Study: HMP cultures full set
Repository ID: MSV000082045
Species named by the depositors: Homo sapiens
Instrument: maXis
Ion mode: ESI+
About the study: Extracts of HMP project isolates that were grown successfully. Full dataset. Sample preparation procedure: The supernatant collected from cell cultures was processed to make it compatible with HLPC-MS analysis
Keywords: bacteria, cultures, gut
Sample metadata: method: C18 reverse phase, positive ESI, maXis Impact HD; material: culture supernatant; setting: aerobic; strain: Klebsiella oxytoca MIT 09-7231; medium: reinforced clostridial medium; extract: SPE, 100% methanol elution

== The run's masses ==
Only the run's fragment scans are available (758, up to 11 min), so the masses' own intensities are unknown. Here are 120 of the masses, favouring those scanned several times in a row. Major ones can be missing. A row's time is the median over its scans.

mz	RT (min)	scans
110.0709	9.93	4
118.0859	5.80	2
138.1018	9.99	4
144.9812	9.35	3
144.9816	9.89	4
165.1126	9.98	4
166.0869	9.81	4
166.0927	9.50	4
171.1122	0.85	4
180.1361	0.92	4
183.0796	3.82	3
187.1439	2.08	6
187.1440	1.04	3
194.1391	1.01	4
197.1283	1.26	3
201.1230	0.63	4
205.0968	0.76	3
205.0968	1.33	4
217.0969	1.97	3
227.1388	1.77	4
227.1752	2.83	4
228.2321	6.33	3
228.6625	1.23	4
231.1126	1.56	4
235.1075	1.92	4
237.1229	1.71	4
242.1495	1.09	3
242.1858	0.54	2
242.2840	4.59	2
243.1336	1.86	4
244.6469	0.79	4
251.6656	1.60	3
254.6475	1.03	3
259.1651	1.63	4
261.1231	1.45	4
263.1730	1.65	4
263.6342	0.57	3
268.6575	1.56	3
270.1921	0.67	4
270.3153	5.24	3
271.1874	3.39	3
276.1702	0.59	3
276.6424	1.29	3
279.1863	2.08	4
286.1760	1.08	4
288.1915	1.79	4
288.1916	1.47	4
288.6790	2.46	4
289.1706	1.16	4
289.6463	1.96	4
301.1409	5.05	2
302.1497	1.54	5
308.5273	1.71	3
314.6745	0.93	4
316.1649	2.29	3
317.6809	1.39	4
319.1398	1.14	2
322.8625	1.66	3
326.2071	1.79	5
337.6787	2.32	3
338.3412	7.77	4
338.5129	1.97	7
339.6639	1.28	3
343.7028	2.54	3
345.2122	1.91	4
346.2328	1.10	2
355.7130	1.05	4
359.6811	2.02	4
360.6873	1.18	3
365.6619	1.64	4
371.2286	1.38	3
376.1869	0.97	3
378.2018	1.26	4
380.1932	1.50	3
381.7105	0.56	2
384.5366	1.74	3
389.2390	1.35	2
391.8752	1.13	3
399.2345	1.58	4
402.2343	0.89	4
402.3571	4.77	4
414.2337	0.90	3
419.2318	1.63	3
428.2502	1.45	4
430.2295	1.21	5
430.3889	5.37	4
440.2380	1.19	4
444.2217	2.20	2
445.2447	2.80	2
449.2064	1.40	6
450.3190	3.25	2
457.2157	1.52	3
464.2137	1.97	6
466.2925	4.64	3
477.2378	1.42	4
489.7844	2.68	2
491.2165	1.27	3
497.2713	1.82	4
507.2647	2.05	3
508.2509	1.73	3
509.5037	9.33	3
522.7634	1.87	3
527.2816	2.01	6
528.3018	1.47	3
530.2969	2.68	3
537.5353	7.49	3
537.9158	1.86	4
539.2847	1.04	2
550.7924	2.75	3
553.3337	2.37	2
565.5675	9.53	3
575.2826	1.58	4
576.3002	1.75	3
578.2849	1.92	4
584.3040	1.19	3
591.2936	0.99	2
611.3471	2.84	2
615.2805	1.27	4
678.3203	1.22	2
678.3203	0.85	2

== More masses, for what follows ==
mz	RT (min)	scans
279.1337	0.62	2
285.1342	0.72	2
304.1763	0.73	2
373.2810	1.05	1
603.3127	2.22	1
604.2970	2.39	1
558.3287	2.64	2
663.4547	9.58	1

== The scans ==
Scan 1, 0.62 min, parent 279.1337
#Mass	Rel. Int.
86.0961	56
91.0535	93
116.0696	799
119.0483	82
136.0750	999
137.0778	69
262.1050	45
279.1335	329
Putatively tyrosyl-proline (C14H18N2O4, [M+H]+): NC(Cc1ccc(O)cc1)C(=O)N1CCCC1C(=O)O.
Assigned peaks: 86.0961: C5H12N+ | 91.0535: C7H7+ benzyl/tropylium | 116.0696: C5H10NO2+ (piece *N1CCCC1C(=O)O) | 119.0483: C8H7O+ | 136.0750: C8H10NO+ tyrosine immonium | 262.1050: C14H16NO4+ loss of NH3 | 279.1335: C14H19N2O4+ (precursor)

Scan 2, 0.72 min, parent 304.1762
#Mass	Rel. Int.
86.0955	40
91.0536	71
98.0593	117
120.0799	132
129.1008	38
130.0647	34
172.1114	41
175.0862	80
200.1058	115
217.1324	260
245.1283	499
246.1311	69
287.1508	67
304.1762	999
[M+H]+ of C15H21N5O2; probably N=C(N)NCCCC1NC(=O)C(Cc2ccccc2)NC1=O or a near isomer. Confidence 0.74.
Assigned peaks: 86.0955: C5H12N+ | 91.0536: C7H7+ | 98.0593: C5H8NO+ | 130.0647: C9H8N+ | 172.1114: C12H14N+ | 175.0862: C10H11N2O+ | 200.1058: C13H14NO+ | 217.1324: C13H17N2O+ loss of C2H5N3O | 245.1283: C14H17N2O2+ loss of CH5N3 | 287.1508: C15H19N4O2+ loss of NH3 | 304.1762: C15H22N5O2+ (precursor)

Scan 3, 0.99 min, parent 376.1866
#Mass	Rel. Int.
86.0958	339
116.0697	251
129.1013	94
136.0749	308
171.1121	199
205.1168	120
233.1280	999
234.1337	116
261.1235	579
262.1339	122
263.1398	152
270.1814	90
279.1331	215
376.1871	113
[M+H]+ of C19H25N3O5; a weak lead is Pro-Tyr-Pro, O=C(NC(Cc1ccc(O)cc1)C(=O)N1CCCC1C(=O)O)C1CCCN1 or something close to it. Confidence 0.51.
Assigned peaks: 86.0958: C5H12N+ | 116.0697: C5H10NO2+ | 136.0749: C8H10NO+ | 171.1121: C8H15N2O2+ | 205.1168: C8H17N2O4+ | 233.1280: C13H17N2O2+ | 261.1235: C14H17N2O3+ | 262.1339: C17H16N3+ | 263.1398: C14H19N2O3+ | 279.1331: C14H19N2O4+ loss of C5H7NO | 376.1871: C19H26N3O5+ (precursor)
Ranked candidates for C19H25N3O5 [M+H]+: Pro-Tyr-Pro, O=C(NC(Cc1ccc(O)cc1)C(=O)N1CCCC1C(=O)O)C1CCCN1 17% | other 83%

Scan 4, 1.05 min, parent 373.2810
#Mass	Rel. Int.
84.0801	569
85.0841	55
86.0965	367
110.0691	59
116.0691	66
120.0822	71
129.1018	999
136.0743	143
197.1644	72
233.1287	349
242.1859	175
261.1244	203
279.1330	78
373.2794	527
[M+H]+ of C18H36N4O4; a weak lead is Leu-Lys-Leu, CC(C)CC(N)C(=O)NC(CCCCN)C(=O)NC(CC(C)C)C(=O)O or something close to it. Confidence 0.51.
Assigned peaks: 84.0801: C5H10N+ | 86.0965: C5H12N+ | 197.1644: C11H21N2O+ | 242.1859: C12H24N3O2+ | 373.2794: C18H37N4O4+ (precursor)

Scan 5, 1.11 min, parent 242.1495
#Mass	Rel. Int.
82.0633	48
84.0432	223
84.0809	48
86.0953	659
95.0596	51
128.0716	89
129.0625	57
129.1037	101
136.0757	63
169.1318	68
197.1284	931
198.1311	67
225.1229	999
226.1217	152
[M+H]+ of C11H19N3O3; a weak lead is CC(C)CC1NC(=O)C(CCC(N)=O)NC1=O or something close to it. Confidence 0.60.
Assigned peaks: 84.0432: C4H6NO+ | 84.0809: C5H10N+ | 86.0953: C5H12N+ | 95.0596: C5H7N2+ | 136.0757: C8H10NO+ | 169.1318: C9H17N2O+ loss of C2H3NO2 | 197.1284: C10H17N2O2+ loss of CH3NO | 225.1229: C11H17N2O3+ loss of NH3

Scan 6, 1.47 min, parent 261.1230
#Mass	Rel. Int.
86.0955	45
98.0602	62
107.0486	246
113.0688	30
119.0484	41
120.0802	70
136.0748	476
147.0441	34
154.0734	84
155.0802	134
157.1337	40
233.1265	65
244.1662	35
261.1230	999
C14H16N2O3, [M+H]+: cyclo(tyrosyl-prolyl) or an isomer (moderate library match). c1cc(CC2N=C(O)C3CCCN3C2=O)ccc1O.
Assigned peaks: 98.0602: C5H8NO+ | 107.0486: C7H7O+ | 119.0484: C8H7O+ | 136.0748: C8H10NO+ | 147.0441: C9H7O2+ | 154.0734: C7H10N2O2+• | 155.0802: C7H11N2O2+ | 233.1265: C13H17N2O2+ loss of CO | 261.1230: C14H17N2O3+ (precursor)

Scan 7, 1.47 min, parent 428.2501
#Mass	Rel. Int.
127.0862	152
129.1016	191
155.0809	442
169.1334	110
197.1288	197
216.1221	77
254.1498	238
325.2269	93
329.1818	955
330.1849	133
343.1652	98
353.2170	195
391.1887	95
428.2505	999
[M+H]+ of C19H33N5O6; probably CC(C)C(N)C(=O)N1CCCC1C(=O)NCC(=O)NC(C(=O)NCC(=O)O)C(C)C or a near isomer. Confidence 0.75.
Assigned peaks: 127.0862: C6H11N2O+ | 155.0809: C7H11N2O2+ | 169.1334: C9H17N2O+ | 197.1288: C10H17N2O2+ | 254.1498: C12H20N3O3+ | 329.1818: C14H25N4O5+ loss of C5H9NO | 353.2170: C17H29N4O4+ loss of C2H5NO2 | 428.2505: C19H34N5O6+ (precursor)

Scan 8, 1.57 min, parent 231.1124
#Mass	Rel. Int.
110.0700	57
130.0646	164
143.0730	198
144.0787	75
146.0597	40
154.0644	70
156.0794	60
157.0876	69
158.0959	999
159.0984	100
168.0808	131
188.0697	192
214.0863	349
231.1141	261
[M+H]+ of Tetrahydroharman-3-carboxylic acid (C13H14N2O2); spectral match. CC1NC(C(=O)O)Cc2c1[nH]c1ccccc21.
Assigned peaks: 130.0646: C9H8N+ indolylmethyl (quinolinium) | 143.0730: C10H9N+• | 146.0597: C9H8NO+ loss of C4H7NO | 154.0644: C11H8N+ loss of C2H7NO2 | 156.0794: C11H10N+ loss of C2H5NO2 | 158.0959: C11H12N+ loss of C2H3NO2 | 168.0808: C12H10N+ loss of CH5NO2 | 188.0697: C11H10NO2+ loss of C2H5N | 214.0863: C13H12NO2+ loss of NH3 | 231.1141: C13H15N2O2+ (precursor)

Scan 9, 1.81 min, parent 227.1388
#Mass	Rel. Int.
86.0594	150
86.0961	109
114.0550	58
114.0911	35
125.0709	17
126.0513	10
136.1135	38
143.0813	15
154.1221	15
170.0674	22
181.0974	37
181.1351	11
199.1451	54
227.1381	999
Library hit: cyclo(L-Leu-L-4-Hyp); C11H18N2O3; [M+H]+; CC(C)CC1NC(=O)C2CC(O)CN2C1=O. Regioisomers cannot be ruled out by MS2.
Assigned peaks: 86.0594: C4H8NO+ | 86.0961: C5H12N+ | 114.0550: C5H8NO2+ | 114.0911: C6H12NO+ | 143.0813: C6H11N2O2+ loss of C5H8O | 154.1221: C9H16NO+ loss of C2H3NO2 | 170.0674: C7H10N2O3+• | 199.1451: C10H19N2O2+ loss of CO | 227.1381: C11H19N2O3+ (precursor)

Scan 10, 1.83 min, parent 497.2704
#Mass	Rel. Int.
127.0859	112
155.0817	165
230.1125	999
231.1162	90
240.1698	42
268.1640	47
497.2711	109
[M+H]+ of C22H36N6O7; a weak lead is CCC(C)C(NC(=O)C1CCCN1C(=O)CN)C(=O)N1CCCC1C(=O)NC(CC(N)=O)C(=O)O or something close to it. Confidence 0.52.
Assigned peaks: 127.0859: C6H11N2O+ | 155.0817: C7H11N2O2+ | 230.1125: C9H16N3O4+ | 240.1698: C12H22N3O2+ | 268.1640: C13H22N3O3+ | 497.2711: C22H37N6O7+ (precursor)

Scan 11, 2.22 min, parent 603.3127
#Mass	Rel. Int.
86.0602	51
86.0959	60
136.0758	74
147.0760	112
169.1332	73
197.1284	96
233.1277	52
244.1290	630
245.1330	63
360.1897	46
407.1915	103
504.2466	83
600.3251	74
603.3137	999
[M+H]+ of C29H42N6O8; probably CC(C)C(N)C(=O)N1CCCC1C(=O)NC(Cc1ccc(O)cc1)C(=O)N1CCCC1C(=O)NC(CCC(N)=O)C(=O)O or a near isomer. Confidence 0.74.
Assigned peaks: 86.0602: C4H8NO+ | 86.0959: C5H12N+ | 136.0758: C8H10NO+ | 147.0760: C5H11N2O3+ | 169.1332: C9H17N2O+ | 197.1284: C10H17N2O2+ | 233.1277: C13H17N2O2+ | 244.1290: C10H18N3O4+ | 360.1897: C19H26N3O4+ | 407.1915: C19H27N4O6+ | 603.3137: C29H43N6O8+ (precursor)

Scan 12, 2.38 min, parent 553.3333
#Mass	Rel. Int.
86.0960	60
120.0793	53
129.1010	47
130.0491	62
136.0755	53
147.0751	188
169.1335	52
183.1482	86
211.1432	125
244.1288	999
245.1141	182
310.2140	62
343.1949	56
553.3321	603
[M+H]+ of C26H44N6O7; a weak lead is CC(C)CC(N)C(=O)N1CCCC1C(=O)NC(C(=O)N1CCCC1C(=O)NC(CCC(N)=O)C(=O)O)C(C)C or something close to it. Confidence 0.58.
Assigned peaks: 86.0960: C5H12N+ | 130.0491: C5H8NO3+ | 136.0755: C8H10NO+ | 147.0751: C5H11N2O3+ | 169.1335: C9H17N2O+ | 183.1482: C10H19N2O+ | 211.1432: C11H19N2O2+ | 244.1288: C10H18N3O4+ | 553.3321: C26H45N6O7+ (precursor)

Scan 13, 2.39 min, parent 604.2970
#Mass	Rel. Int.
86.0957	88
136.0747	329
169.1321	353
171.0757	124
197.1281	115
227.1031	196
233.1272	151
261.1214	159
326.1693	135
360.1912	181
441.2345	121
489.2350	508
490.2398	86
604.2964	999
[M+H]+ of C29H41N5O9; a weak lead is beta-casochemotide-1, CC(C)C(NC(=O)C1CCCN1C(=O)C(N)Cc1ccc(O)cc1)C(=O)NC(CCC(=O)O)C(=O)N1CCCC1C(=O)O or something close to it. Confidence 0.53.
Assigned peaks: 86.0957: C5H12N+ | 136.0747: C8H10NO+ | 169.1321: C9H17N2O+ | 171.0757: C7H11N2O3+ | 197.1281: C10H17N2O2+ | 227.1031: C10H15N2O4+ | 233.1272: C13H17N2O2+ | 326.1693: C15H24N3O5+ | 360.1912: C19H26N3O4+ | 489.2350: C24H33N4O7+ | 604.2964: C29H42N5O9+ (precursor)

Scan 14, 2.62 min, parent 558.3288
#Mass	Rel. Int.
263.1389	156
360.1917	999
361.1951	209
[M+H]+ of C29H43N5O6; probably CC(C)C(N)C(=O)NC(C(=O)N1CCCC1C(=O)N1CCCC1C(=O)NC(Cc1ccccc1)C(=O)O)C(C)C or a near isomer. Confidence 0.78. Likely class: Polypeptides.
Assigned peaks: 263.1389: C14H19N2O3+ | 360.1917: C19H26N3O4+

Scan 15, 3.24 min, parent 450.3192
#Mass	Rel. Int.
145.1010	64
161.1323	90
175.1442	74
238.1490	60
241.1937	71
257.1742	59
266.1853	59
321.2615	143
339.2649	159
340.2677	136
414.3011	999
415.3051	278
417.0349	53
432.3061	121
[M+H]+ of C26H43NO5: Glycoursodeoxycholic acid, CC(CCC(=O)NCC(=O)O)C1CCC2C3C(O)CC4CC(O)CCC4(C)C3CCC12C, or an isomer much like it. Confidence 0.91.
Assigned peaks: 145.1010: C11H13+ | 161.1323: C12H17+ | 241.1937: C18H25+ | 257.1742: C14H25O4+ | 321.2615: C17H37O5+ | 339.2649: C24H35O+ | 414.3011: C26H40NO3+ loss of 2 H2O

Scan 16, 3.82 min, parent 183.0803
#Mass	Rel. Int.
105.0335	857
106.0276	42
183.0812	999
Likely Benzophenone, O=C(c1ccccc1)c1ccccc1 (C13H10O, [M+H]+). Confidence 0.88. Likely class: Benzene and substituted derivatives. A better scan would help confirm this.
Assigned peaks: 105.0335: C7H5O+ benzoyl | 183.0812: C13H11O+ (precursor)
Ranked candidates for C13H10O [M+H]+: Benzophenone, O=C(c1ccccc1)c1ccccc1 88% | other 12%

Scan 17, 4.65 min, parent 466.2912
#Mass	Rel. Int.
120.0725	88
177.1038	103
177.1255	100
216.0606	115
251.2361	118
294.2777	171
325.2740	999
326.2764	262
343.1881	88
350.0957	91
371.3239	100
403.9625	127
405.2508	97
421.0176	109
Level 3: LPE 17:1 | C22H44NO7P | [M+H]+. The chain is known only by its carbons and double bonds.
Assigned peaks: 177.1255: C12H17O+ | 251.2361: C17H31O+ | 294.2777: C19H36NO+ | 325.2740: C20H37O3+ | 343.1881: C14H32O7P+

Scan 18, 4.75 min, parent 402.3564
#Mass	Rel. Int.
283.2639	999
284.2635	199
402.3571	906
[M]+ of C23H48NO4; a weak lead is 2-hexadecanoyloxyethyl-bis(2-hydroxyethyl)-methylazanium, CCCCCCCCCCCCCCCC(=O)OCC[N+](C)(CCO)CCO or something close to it. A better scan would help confirm this. Confidence 0.64.
Assigned peaks: 283.2639: C18H35O2+ | 402.3571: C23H48NO4+ (precursor)

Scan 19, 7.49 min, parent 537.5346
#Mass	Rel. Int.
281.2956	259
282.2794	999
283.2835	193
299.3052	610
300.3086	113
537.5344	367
[M+H]+ of C34H68N2O2; a weak lead is N-[2-(hexadecanoylamino)ethyl]hexadecanamide, CCCCCCCCCCCCCCCC(=O)NCCNC(=O)CCCCCCCCCCCCCCC or something close to it. Confidence 0.68.
Assigned peaks: 281.2956: C18H37N2+ | 282.2794: C18H36NO+ | 299.3052: C18H39N2O+ | 537.5344: C34H69N2O2+ (precursor)

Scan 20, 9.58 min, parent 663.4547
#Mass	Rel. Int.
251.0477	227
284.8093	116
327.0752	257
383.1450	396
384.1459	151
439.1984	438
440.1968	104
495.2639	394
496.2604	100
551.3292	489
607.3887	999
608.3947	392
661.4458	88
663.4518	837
Likely Tris(2,4-di-tert-butylphenyl)phosphate, CC(C)(C)c1ccc(OP(=O)(Oc2ccc(C(C)(C)C)cc2C(C)(C)C)Oc2ccc(C(C)(C)C)cc2C(C)(C)C)c(C(C)(C)C)c1 (C42H63O4P, [M+H]+). Confidence 0.72.
Assigned peaks: 327.0752: C18H16O4P+ | 495.2639: C30H40O4P+ | 551.3292: C34H48O4P+ | 607.3887: C38H56O4P+ loss of C4H8
Ranked candidates for C42H63O4P [M+H]+: Tris(2,4-di-tert-butylphenyl)phosphate, CC(C)(C)c1ccc(OP(=O)(Oc2ccc(C(C)(C)C)cc2C(C)(C)C)Oc2ccc(C(C)(C)C)cc2C(C)(C)C)c(C(C)(C)C)c1 72% | other 28%

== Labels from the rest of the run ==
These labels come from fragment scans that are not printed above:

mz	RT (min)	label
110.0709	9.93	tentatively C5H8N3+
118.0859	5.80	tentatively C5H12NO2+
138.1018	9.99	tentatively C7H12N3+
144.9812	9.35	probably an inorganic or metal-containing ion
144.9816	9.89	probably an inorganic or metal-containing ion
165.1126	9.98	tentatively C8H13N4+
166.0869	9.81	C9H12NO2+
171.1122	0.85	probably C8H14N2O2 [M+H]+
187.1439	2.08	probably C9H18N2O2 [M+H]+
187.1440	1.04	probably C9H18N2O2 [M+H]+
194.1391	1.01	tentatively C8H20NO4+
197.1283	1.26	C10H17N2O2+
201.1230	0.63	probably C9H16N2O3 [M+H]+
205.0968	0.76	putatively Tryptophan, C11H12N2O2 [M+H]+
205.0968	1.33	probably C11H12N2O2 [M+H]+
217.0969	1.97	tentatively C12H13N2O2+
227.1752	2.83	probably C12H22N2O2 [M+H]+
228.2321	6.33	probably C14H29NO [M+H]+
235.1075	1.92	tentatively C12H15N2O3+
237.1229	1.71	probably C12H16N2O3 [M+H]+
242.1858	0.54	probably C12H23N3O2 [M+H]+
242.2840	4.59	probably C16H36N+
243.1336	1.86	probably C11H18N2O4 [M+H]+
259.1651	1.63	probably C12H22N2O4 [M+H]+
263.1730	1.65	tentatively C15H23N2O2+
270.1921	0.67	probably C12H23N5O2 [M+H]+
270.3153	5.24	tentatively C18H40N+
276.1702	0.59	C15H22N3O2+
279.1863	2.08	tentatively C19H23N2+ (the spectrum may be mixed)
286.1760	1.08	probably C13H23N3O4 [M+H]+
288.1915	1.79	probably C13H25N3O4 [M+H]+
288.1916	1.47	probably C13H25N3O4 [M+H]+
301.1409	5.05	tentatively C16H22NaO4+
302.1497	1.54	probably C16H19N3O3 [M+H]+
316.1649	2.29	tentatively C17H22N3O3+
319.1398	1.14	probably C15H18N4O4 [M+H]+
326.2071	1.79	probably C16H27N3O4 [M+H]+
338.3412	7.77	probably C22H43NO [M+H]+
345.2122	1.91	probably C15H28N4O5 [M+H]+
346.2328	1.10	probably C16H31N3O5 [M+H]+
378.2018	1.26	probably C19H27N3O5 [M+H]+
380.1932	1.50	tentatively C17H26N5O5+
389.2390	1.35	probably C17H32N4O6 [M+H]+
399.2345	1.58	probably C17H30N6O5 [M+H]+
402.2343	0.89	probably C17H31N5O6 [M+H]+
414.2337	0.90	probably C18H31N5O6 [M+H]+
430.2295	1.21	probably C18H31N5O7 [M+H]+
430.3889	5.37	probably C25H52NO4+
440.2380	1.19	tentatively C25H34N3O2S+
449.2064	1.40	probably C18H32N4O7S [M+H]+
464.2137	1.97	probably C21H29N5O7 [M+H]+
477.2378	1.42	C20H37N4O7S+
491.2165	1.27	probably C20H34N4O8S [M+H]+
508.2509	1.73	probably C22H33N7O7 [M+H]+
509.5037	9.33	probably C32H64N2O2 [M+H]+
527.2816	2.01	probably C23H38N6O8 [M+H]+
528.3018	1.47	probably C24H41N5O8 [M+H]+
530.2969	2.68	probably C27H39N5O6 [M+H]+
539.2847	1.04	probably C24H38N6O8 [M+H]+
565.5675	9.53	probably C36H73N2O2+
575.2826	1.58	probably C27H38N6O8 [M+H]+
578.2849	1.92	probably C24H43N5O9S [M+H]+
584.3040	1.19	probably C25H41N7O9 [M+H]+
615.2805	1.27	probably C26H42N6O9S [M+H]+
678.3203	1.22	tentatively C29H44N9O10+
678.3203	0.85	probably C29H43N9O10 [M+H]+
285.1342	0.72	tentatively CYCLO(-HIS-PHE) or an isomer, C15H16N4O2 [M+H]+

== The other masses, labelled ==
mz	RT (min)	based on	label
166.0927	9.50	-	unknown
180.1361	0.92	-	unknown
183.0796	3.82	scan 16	likely Benzophenone, C13H10O [M+H]+, usually a lab contaminant
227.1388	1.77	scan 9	putatively cyclo(L-Leu-L-4-Hyp) or an isomer, C11H18N2O3 [M+H]+
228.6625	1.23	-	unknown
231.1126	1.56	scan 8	putatively Tetrahydroharman-3-carboxylic acid, C13H14N2O2 [M+H]+
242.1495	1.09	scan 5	tentatively CC(C)CC1NC(=O)C(CCC(N)=O)NC1=O or an isomer, C11H19N3O3 [M+H]+
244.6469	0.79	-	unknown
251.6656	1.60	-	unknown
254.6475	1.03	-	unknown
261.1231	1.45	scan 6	tentatively cyclo(tyrosyl-prolyl) or an isomer, C14H16N2O3 [M+H]+
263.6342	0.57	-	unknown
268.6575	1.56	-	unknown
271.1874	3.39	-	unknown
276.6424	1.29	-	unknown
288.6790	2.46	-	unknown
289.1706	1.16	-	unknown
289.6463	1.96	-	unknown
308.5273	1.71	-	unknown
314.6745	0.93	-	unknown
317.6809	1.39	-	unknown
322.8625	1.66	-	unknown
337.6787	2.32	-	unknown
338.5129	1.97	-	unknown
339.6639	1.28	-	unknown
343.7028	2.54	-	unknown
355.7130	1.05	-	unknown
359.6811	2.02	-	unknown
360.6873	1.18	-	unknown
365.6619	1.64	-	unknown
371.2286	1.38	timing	probably [M+H-H2O]+ of the molecule that gives 389.2390 (C17H32N4O6)
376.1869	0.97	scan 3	tentatively Pro-Tyr-Pro or an isomer, C19H25N3O5 [M+H]+
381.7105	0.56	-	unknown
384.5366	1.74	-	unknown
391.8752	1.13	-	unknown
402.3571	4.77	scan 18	tentatively 2-hexadecanoyloxyethyl-bis(2-hydroxyethyl)-methylazanium or an isomer, C23H48NO4 [M]+, usually a lab contaminant
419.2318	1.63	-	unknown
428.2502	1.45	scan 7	likely CC(C)C(N)C(=O)N1CCCC1C(=O)NCC(=O)NC(C(=O)NCC(=O)O)C(C)C or an isomer, C19H33N5O6 [M+H]+
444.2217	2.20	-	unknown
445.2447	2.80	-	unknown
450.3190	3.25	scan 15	Glycoursodeoxycholic acid or an isomer, C26H43NO5 [M+H]+
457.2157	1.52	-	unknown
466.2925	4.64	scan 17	LPE 17:1, C22H44NO7P [M+H]+
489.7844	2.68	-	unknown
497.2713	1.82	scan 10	tentatively CCC(C)C(NC(=O)C1CCCN1C(=O)CN)C(=O)N1CCCC1C(=O)NC(CC(N)=O)C(=O)O or an isomer, C22H36N6O7 [M+H]+
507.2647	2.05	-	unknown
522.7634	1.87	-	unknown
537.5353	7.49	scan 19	tentatively N-[2-(hexadecanoylamino)ethyl]hexadecanamide or an isomer, C34H68N2O2 [M+H]+, usually a lab contaminant
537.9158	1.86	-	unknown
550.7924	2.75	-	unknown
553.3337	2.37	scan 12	tentatively CC(C)CC(N)C(=O)N1CCCC1C(=O)NC(C(=O)N1CCCC1C(=O)NC(CCC(N)=O)C(=O)O)C(C)C or an isomer, C26H44N6O7 [M+H]+
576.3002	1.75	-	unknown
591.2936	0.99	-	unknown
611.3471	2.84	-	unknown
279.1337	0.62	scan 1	putatively tyrosyl-proline, C14H18N2O4 [M+H]+
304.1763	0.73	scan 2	likely N=C(N)NCCCC1NC(=O)C(Cc2ccccc2)NC1=O or an isomer, C15H21N5O2 [M+H]+
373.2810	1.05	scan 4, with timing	tentatively Leu-Lys-Leu or an isomer, C18H36N4O4 [M+H]+, though it may just be [2M+H]+ of the molecule that gives 187.1440 (C9H18N2O2)
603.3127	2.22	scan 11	likely CC(C)C(N)C(=O)N1CCCC1C(=O)NC(Cc1ccc(O)cc1)C(=O)N1CCCC1C(=O)NC(CCC(N)=O)C(=O)O or an isomer, C29H42N6O8 [M+H]+
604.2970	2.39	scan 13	tentatively beta-casochemotide-1 or an isomer, C29H41N5O9 [M+H]+
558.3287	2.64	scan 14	likely CC(C)C(N)C(=O)NC(C(=O)N1CCCC1C(=O)N1CCCC1C(=O)NC(Cc1ccccc1)C(=O)O)C(C)C or an isomer, C29H43N5O6 [M+H]+
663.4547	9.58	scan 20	likely Tris(2,4-di-tert-butylphenyl)phosphate, C42H63O4P [M+H]+, usually a lab contaminant

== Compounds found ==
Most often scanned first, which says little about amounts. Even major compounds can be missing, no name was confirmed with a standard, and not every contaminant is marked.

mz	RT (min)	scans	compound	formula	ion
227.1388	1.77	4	putatively cyclo(L-Leu-L-4-Hyp) or an isomer	C11H18N2O3	[M+H]+
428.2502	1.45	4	likely CC(C)C(N)C(=O)N1CCCC1C(=O)NCC(=O)NC(C(=O)NCC(=O)O)C(C)C or an isomer	C19H33N5O6	[M+H]+
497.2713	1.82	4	tentatively CCC(C)C(NC(=O)C1CCCN1C(=O)CN)C(=O)N1CCCC1C(=O)NC(CC(N)=O)C(=O)O or an isomer	C22H36N6O7	[M+H]+
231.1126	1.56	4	putatively Tetrahydroharman-3-carboxylic acid	C13H14N2O2	[M+H]+
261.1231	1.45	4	tentatively cyclo(tyrosyl-prolyl) or an isomer	C14H16N2O3	[M+H]+
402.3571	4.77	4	tentatively 2-hexadecanoyloxyethyl-bis(2-hydroxyethyl)-methylazanium or an isomer, usually a lab contaminant	C23H48NO4	[M]+
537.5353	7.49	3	tentatively N-[2-(hexadecanoylamino)ethyl]hexadecanamide or an isomer, usually a lab contaminant	C34H68N2O2	[M+H]+
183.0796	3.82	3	likely Benzophenone, usually a lab contaminant	C13H10O	[M+H]+
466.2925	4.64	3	LPE 17:1	C22H44NO7P	[M+H]+
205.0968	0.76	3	putatively Tryptophan	C11H12N2O2	[M+H]+
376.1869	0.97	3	tentatively Pro-Tyr-Pro or an isomer	C19H25N3O5	[M+H]+
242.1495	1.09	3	tentatively CC(C)CC1NC(=O)C(CCC(N)=O)NC1=O or an isomer	C11H19N3O3	[M+H]+
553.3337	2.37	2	tentatively CC(C)CC(N)C(=O)N1CCCC1C(=O)NC(C(=O)N1CCCC1C(=O)NC(CCC(N)=O)C(=O)O)C(C)C or an isomer	C26H44N6O7	[M+H]+
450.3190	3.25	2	Glycoursodeoxycholic acid or an isomer	C26H43NO5	[M+H]+
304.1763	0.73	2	likely N=C(N)NCCCC1NC(=O)C(Cc2ccccc2)NC1=O or an isomer	C15H21N5O2	[M+H]+
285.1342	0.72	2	tentatively CYCLO(-HIS-PHE) or an isomer	C15H16N4O2	[M+H]+
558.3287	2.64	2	likely CC(C)C(N)C(=O)NC(C(=O)N1CCCC1C(=O)N1CCCC1C(=O)NC(Cc1ccccc1)C(=O)O)C(C)C or an isomer	C29H43N5O6	[M+H]+
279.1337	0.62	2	putatively tyrosyl-proline	C14H18N2O4	[M+H]+
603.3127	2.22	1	likely CC(C)C(N)C(=O)N1CCCC1C(=O)NC(Cc1ccc(O)cc1)C(=O)N1CCCC1C(=O)NC(CCC(N)=O)C(=O)O or an isomer	C29H42N6O8	[M+H]+
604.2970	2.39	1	tentatively beta-casochemotide-1 or an isomer	C29H41N5O9	[M+H]+
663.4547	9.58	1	likely Tris(2,4-di-tert-butylphenyl)phosphate, usually a lab contaminant	C42H63O4P	[M+H]+